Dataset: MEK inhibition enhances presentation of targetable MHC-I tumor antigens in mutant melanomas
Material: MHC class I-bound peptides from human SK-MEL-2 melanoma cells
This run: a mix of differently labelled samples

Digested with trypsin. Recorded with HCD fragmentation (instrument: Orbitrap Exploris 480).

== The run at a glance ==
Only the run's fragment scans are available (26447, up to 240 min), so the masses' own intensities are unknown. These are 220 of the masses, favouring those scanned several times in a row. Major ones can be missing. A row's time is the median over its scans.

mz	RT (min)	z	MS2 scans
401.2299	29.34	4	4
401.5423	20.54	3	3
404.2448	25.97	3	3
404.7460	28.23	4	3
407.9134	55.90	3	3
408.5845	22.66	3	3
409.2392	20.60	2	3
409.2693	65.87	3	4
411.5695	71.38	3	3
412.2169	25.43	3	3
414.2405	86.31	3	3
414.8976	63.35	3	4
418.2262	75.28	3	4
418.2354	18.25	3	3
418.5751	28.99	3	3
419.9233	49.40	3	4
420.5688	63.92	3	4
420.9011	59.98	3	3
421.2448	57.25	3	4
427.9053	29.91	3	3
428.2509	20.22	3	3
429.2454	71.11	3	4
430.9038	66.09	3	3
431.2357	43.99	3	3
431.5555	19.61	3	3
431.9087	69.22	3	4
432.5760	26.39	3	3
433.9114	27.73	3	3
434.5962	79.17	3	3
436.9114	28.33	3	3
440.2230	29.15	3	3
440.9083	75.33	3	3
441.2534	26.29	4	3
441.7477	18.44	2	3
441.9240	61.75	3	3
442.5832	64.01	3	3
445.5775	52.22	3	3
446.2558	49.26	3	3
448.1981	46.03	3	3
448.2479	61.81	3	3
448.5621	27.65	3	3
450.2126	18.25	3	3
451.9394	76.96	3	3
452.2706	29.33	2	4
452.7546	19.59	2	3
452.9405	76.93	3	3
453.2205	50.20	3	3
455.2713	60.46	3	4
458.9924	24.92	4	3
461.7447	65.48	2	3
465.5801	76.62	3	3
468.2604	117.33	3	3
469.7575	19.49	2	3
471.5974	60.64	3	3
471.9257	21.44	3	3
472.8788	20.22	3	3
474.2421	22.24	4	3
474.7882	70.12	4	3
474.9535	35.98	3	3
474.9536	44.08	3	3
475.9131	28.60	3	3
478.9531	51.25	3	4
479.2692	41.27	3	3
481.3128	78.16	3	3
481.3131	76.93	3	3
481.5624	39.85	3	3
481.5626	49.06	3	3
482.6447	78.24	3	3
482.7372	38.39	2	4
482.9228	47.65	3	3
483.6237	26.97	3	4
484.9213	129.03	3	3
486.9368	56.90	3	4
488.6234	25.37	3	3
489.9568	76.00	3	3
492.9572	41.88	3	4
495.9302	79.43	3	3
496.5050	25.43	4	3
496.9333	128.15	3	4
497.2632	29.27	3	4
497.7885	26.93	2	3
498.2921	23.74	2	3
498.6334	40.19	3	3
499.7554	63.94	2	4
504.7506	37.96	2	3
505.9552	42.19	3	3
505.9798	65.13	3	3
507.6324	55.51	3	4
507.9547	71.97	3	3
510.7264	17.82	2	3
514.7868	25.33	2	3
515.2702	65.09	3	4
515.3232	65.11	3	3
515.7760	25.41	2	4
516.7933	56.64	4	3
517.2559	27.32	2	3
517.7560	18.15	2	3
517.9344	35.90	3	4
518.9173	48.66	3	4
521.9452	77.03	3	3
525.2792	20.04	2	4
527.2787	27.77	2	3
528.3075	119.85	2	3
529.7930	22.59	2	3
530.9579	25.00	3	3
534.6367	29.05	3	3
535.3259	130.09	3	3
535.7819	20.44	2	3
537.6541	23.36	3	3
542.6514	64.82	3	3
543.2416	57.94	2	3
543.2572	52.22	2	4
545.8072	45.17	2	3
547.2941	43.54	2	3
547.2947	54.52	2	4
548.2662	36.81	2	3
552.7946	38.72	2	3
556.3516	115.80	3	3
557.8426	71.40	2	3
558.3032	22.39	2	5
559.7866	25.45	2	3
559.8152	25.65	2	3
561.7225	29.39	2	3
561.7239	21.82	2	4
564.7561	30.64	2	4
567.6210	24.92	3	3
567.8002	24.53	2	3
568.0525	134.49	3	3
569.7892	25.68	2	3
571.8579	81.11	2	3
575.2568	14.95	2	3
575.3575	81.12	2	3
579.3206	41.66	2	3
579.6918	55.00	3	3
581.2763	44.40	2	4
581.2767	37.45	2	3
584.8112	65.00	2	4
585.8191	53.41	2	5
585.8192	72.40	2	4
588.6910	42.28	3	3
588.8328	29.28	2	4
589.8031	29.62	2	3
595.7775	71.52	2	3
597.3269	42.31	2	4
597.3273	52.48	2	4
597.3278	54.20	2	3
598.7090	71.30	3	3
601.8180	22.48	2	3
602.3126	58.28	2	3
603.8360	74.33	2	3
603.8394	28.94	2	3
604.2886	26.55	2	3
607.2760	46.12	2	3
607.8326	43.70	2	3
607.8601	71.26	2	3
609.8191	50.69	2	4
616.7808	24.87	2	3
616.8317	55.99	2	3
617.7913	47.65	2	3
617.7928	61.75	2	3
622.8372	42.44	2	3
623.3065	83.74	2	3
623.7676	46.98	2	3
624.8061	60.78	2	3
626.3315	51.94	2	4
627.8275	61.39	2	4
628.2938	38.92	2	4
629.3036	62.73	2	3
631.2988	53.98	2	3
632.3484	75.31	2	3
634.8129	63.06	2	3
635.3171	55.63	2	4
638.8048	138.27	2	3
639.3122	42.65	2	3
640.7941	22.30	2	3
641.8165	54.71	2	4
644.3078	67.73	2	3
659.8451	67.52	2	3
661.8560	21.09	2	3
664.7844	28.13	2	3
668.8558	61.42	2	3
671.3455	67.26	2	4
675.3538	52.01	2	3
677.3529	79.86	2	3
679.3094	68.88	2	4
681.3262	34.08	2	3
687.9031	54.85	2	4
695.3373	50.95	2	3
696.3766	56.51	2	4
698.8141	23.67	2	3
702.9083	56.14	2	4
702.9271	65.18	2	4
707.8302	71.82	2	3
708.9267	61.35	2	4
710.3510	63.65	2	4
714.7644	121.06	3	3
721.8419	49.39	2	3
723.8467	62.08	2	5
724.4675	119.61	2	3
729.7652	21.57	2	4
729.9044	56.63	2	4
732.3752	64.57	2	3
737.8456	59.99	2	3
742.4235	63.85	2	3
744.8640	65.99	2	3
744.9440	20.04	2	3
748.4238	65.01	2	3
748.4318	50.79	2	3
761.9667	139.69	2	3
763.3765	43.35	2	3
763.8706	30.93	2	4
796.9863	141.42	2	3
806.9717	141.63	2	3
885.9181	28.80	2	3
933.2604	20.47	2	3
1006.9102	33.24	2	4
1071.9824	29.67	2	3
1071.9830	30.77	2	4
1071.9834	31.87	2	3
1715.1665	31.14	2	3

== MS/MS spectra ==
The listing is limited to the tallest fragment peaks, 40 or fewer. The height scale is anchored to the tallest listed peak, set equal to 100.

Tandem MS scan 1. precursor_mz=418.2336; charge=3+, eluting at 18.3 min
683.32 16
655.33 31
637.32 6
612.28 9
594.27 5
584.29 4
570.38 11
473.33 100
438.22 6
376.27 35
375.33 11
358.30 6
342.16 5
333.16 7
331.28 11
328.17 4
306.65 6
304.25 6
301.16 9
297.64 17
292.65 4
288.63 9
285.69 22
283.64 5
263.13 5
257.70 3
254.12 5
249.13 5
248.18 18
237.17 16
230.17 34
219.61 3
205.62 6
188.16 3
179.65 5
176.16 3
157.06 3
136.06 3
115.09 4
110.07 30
Peaks accounted for: 110.07: immonium H; 219.61: b4²⁺; 230.17: cleaved tag; 237.17: y2²⁺; 254.12: b5-H2O²⁺; 263.13: b5²⁺; 285.69: y3²⁺; 297.64: b6-H2O²⁺; 301.16: b3; 306.65: b6²⁺; 333.16: b7-H2O²⁺; 342.16: b7²⁺; 376.27: y1; 438.22: b4; 473.33: y2; 570.38: y3; 584.29: a6; 594.27: b6-H2O; 612.28: b6; 655.33: a7; 683.32: b7
Assignment: GSRHSSAPPK(tmt) (very likely)

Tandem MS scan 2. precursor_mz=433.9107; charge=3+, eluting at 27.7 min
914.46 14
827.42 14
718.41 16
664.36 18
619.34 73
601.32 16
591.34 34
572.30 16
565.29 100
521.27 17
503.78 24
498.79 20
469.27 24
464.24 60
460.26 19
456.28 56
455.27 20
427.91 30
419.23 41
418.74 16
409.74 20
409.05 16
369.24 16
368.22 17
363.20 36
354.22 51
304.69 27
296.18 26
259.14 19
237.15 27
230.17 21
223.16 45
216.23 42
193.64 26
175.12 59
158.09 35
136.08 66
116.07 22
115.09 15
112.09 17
Peaks accounted for: 112.09: immonium R-NH3; 136.08: immonium Y; 158.09: y1-NH3; 175.12: y1; 193.64: b1²⁺; 230.17: cleaved tag; 237.15: b2²⁺; 259.14: y2-NH3; 363.20: y3; 368.22: b4²⁺; 409.74: b5-H2O²⁺; 418.74: b5²⁺; 427.91: p-H2O³⁺; 456.28: b2-NH3; 460.26: b6-H2O²⁺; 464.24: y4; 469.27: b6²⁺; 503.78: b7-H2O²⁺; 565.29: y5; 619.34: b3-NH3; 664.36: y6; 718.41: b4-NH3; 827.42: y7; 914.46: y8
Assignment: (tmt)-RSYVTTSTR (near certain)

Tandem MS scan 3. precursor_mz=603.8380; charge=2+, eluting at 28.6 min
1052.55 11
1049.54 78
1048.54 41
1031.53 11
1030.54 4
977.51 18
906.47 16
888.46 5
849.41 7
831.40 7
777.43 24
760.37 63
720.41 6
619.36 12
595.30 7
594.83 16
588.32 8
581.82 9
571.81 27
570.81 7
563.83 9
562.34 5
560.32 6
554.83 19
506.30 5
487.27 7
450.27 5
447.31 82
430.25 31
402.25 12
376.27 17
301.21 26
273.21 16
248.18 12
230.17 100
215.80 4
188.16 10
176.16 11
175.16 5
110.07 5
Peaks accounted for: 230.17: cleaved tag; 273.21: a1; 301.21: b1; 376.27: y1; 402.25: a2; 430.25: b2; 447.31: y2; 487.27: b3; 560.32: a4; 562.34: y3; 588.32: b4; 594.83: p-H2O²⁺; 619.36: y4; 720.41: y5; 760.37: b6; 777.43: y6; 831.40: b7; 888.46: y7-H2O; 906.47: y7
Assignment: (tmt)-AEGTGDAK(tmt) (near certain)

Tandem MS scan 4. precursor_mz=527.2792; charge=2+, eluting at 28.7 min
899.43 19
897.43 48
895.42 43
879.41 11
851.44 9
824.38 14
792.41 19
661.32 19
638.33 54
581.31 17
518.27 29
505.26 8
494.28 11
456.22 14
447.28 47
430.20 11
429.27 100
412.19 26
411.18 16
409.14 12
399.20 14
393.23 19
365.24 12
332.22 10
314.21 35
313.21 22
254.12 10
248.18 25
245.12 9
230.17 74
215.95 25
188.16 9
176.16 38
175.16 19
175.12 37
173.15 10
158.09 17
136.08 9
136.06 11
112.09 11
Peaks accounted for: 112.09: immonium R-NH3; 136.08: immonium Y; 158.09: y1-NH3; 175.12: y1; 230.17: cleaved tag; 245.12: y2-NH3; 365.24: a1; 393.23: b1; 399.20: y4-NH3; 456.22: y5-NH3; 494.28: b2; 518.27: p-H2O²⁺; 581.31: b3; 638.33: b4; 661.32: y7; 792.41: b6
Assignment: (tmt)-YTSGPGSR (near certain)

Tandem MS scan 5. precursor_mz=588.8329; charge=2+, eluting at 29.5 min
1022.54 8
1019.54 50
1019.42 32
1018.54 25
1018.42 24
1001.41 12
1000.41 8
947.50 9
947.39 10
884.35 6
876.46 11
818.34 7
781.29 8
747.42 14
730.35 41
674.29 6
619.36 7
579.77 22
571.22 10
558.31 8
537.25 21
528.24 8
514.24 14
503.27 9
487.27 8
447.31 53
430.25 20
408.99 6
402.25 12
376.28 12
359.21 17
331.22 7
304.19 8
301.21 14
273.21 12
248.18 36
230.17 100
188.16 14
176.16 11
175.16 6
Peaks accounted for: 230.17: cleaved tag; 273.21: a1; 301.21: b1; 376.28: y1; 402.25: a2; 430.25: b2; 447.31: y2; 487.27: b3; 558.31: b4; 619.36: y4; 730.35: b6; 747.42: y6; 876.46: y7
Assignment: (tmt)-AEGAGDAK(tmt) (near certain)

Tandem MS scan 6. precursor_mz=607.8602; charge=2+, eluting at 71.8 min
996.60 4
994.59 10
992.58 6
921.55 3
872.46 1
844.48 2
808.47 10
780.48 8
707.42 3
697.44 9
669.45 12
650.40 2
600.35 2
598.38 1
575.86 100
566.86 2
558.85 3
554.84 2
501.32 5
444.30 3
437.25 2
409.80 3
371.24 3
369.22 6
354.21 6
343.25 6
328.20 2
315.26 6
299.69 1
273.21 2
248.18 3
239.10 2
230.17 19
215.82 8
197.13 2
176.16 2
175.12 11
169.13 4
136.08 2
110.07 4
Peaks accounted for: 175.12: y1; 230.17: cleaved tag; 315.26: a1; 343.25: b1; 354.21: y3-NH3; 371.24: y3; 444.30: b2; 501.32: b3; 575.86: p-CH4SO²⁺; 598.38: b4; 650.40: y6-CH4SO; 669.45: a5; 697.44: b5; 707.42: y7-CH4SO; 780.48: b6-CH4SO; 808.47: y8-CH4SO; 844.48: b6; 872.46: y8
Assignment: (tmt)-LTGPVM(ox)PVR (near certain)

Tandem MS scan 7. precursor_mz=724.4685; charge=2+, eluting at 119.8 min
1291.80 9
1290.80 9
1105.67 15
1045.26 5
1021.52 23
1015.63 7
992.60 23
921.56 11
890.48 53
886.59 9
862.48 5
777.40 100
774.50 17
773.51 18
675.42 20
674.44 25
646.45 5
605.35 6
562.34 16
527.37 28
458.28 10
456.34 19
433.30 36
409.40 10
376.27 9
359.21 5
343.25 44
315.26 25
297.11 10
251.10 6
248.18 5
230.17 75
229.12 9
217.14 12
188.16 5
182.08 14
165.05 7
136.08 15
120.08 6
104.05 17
Peaks accounted for: 120.08: immonium F; 230.17: cleaved tag; 315.26: a1; 343.25: b1; 376.27: y1; 433.30: y2; 456.34: b2; 527.37: b3; 562.34: y3; 646.45: a4; 674.44: b4; 675.42: y4; 773.51: b5; 886.59: b6; 921.56: y6; 992.60: y7; 1015.63: b7; 1105.67: y8
Assignment: (tmt)-IIAFVLEGK(tmt) (near certain)

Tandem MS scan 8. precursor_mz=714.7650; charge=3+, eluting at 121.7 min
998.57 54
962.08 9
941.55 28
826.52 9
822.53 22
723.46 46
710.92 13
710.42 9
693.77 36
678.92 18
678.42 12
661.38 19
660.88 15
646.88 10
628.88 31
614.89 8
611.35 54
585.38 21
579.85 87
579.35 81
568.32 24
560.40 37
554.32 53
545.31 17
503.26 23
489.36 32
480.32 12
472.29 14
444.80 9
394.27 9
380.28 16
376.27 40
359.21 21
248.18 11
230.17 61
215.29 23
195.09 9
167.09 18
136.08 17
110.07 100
Peaks accounted for: 136.08: immonium Y; 230.17: cleaved tag; 376.27: y1; 394.27: b3²⁺; 444.80: b4²⁺; 480.32: b5²⁺; 489.36: y2; 560.40: y3; 611.35: b7²⁺; 660.88: b8²⁺; 661.38: b8²⁺ 13C; 710.42: b9²⁺; 710.92: b9²⁺ 13C; 723.46: y4; 822.53: y5
Assignment: (tmt)-K(tmt)TVTAM(ox)DVVYALK(tmt) (near certain)

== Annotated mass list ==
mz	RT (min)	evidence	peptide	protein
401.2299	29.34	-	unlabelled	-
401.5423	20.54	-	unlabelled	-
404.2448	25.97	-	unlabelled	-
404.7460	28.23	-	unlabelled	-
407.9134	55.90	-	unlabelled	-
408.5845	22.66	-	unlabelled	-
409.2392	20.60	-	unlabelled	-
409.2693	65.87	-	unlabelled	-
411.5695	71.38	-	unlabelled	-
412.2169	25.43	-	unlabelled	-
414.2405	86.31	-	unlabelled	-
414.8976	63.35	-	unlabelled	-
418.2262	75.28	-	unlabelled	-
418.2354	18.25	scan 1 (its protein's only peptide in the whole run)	GSRHSSAPPK(tmt)	SUPT16H (rests on one peptide)
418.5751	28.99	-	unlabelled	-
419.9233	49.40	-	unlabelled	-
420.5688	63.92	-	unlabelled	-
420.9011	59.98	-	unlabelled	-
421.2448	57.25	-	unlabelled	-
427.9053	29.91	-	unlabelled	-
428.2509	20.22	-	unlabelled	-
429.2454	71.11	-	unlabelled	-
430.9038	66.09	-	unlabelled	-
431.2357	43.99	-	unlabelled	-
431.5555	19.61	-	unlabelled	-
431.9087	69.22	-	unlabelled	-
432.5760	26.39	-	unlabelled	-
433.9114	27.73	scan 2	(tmt)-RSYVTTSTR	VIM
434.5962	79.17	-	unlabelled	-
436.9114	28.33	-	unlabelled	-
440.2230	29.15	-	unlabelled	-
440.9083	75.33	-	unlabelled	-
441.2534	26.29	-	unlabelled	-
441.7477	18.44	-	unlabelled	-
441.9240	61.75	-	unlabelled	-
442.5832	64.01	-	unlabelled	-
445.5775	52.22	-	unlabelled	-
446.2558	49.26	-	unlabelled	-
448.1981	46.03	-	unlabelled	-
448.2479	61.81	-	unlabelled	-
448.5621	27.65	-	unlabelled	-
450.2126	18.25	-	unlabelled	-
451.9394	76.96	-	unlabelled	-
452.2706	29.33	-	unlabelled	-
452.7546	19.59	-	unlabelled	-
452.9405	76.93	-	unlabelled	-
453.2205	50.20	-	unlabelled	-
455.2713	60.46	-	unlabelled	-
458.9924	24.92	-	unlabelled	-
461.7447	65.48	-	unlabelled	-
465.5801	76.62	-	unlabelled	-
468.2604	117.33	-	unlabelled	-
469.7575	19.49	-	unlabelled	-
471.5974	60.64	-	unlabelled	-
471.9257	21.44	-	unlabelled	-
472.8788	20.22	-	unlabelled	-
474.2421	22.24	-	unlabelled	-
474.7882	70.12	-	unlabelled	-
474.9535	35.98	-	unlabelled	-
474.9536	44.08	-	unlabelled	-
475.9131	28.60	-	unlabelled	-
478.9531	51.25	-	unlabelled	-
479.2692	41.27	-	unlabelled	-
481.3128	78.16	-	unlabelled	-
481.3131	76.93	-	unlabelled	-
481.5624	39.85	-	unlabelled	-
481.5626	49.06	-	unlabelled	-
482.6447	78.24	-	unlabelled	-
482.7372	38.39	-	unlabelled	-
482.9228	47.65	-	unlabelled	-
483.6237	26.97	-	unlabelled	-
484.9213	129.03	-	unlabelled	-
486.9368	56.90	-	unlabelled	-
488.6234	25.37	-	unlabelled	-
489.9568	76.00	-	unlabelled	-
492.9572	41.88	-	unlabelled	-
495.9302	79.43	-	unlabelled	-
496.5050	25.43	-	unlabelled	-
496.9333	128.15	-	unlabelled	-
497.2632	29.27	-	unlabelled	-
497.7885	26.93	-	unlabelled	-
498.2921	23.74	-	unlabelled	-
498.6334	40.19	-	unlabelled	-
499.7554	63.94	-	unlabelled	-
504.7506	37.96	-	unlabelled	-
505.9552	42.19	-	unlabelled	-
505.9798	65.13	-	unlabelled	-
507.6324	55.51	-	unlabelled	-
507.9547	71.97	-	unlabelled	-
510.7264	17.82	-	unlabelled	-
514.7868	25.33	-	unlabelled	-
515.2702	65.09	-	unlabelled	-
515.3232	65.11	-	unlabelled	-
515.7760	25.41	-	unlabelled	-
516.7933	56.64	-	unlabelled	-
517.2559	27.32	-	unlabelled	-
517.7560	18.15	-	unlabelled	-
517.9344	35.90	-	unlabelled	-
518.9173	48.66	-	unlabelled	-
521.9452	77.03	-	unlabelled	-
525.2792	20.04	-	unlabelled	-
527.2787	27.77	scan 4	(tmt)-YTSGPGSR	KRT8 (or a close relative)
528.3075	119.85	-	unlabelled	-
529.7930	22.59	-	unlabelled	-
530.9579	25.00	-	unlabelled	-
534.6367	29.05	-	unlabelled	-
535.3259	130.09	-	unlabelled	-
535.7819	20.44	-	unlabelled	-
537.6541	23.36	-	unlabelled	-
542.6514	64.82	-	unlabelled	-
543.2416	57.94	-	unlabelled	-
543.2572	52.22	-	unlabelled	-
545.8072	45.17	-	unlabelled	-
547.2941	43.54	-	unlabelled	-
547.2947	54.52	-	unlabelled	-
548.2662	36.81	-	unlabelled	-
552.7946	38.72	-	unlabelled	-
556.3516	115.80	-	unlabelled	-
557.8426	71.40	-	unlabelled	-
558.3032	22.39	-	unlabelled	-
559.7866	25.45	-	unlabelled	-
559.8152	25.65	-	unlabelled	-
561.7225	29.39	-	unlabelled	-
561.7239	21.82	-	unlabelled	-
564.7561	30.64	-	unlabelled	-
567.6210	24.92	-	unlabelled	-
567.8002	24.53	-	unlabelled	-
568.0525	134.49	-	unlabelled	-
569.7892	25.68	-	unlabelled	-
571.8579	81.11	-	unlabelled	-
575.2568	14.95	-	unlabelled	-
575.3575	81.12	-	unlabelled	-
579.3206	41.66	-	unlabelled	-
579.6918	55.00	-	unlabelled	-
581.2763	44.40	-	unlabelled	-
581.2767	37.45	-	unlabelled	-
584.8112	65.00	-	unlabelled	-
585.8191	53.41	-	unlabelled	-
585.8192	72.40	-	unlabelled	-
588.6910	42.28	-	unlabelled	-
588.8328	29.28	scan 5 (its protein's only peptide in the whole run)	(tmt)-AEGAGDAK(tmt)	HMGN2 (rests on one peptide)
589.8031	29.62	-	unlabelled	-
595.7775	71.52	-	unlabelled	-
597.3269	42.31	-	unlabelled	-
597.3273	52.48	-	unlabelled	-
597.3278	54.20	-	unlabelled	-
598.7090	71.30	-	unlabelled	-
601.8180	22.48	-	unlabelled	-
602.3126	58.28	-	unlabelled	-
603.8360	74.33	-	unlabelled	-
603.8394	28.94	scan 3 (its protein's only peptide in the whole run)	(tmt)-AEGTGDAK(tmt)	HMGN4 (rests on one peptide)
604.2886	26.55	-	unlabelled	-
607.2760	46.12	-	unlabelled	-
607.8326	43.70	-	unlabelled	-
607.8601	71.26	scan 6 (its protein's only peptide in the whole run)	(tmt)-LTGPVM(ox)PVR	RPL13 (rests on one peptide)
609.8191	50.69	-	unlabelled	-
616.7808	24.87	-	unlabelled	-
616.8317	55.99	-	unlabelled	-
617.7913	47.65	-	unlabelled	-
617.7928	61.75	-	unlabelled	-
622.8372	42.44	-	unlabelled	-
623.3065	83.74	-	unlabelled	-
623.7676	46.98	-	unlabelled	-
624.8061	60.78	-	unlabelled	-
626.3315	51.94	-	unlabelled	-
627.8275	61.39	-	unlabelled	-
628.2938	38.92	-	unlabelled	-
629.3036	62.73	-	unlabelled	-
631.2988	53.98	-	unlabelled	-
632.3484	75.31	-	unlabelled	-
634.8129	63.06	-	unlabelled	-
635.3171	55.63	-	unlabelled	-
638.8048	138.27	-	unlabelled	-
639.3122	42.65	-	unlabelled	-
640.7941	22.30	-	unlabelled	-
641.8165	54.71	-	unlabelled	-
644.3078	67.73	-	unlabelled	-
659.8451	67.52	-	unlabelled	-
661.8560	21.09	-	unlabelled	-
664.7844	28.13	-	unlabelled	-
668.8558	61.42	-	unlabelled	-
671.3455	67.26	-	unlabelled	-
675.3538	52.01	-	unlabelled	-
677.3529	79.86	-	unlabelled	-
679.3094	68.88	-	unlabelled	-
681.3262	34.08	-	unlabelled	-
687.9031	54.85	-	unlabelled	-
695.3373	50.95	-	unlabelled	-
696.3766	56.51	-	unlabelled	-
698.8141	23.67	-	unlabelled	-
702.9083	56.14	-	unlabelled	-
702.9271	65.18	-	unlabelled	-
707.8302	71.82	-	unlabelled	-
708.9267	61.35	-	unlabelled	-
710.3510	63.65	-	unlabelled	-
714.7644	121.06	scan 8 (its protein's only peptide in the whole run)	(tmt)-K(tmt)TVTAM(ox)DVVYALK(tmt)	H4C1 (rests on one peptide)
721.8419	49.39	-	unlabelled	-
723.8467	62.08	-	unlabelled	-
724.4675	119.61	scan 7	(tmt)-IIAFVLEGK(tmt)	TGOLN2
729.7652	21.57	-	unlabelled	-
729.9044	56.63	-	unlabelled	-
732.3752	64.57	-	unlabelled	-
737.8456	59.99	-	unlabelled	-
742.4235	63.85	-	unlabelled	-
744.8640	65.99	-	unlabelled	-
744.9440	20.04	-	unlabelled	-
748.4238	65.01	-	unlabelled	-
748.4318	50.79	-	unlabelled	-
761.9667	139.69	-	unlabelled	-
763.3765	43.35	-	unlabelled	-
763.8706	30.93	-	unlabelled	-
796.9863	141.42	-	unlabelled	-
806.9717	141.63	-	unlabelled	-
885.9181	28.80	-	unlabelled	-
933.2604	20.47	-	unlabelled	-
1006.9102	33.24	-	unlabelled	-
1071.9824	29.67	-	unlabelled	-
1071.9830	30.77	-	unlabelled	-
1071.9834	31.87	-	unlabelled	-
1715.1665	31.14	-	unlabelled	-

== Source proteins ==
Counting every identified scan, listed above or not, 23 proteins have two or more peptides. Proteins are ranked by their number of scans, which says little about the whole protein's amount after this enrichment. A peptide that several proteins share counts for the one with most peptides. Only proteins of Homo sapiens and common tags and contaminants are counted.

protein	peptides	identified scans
Vimentin (VIM, P08670)	18	57
Small ribosomal subunit protein uS3 (RPS3, P23396)	4	23
T-complex protein 1 subunit eta (CCT7, Q99832)	4	18
WD repeat-containing protein 46 (WDR46, O15213)	2	16
U5 small nuclear ribonucleoprotein 200 kDa helicase (SNRNP200, O75643)	2	15
Tumor susceptibility gene 101 protein (TSG101, Q99816)	2	11
Trans-Golgi network integral membrane protein 2 (TGOLN2, O43493)	2	9
Cytoplasmic dynein 2 heavy chain 1 (DYNC2H1, Q8NCM8)	4	8
Gamma-interferon-inducible protein 16 (IFI16, Q16666)	3	8
Protein FAM136A (FAM136A, Q96C01)	2	8
Albumin (ALB, P02769, Bos taurus), a common contaminant	4	7
Keratin, type I cytoskeletal 18 (KRT18, P05783)	3	6
Keratin, type II cytoskeletal 8 (KRT8, P05787)	3	6
Ubiquitin-ribosomal protein eL40 fusion protein (UBA52, P62987) (or a close relative)	2	6
NADH dehydrogenase [ubiquinone] iron-sulfur protein 7, mitochondrial (NDUFS7, O75251)	2	6
Actin, cytoplasmic 2 (ACTG1, P63261) (or a close relative)	2	5
Fibronectin type III domain-containing protein 3B (FNDC3B, Q53EP0)	2	4
Proteasome subunit beta type-7 (PSMB7, Q99436)	2	4
Histone H2B type 1-D (H2BC5, P58876) (or a close relative)	2	3
RNA-binding motif, single-stranded-interacting protein 1 (RBMS1, P29558)	2	3
Large ribosomal subunit protein eL8 (RPL7A, P62424)	2	3
Large ribosomal subunit protein eL34 (RPL34, P49207)	2	3
Exocyst complex component 2 (EXOC2, Q96KP1)	2	2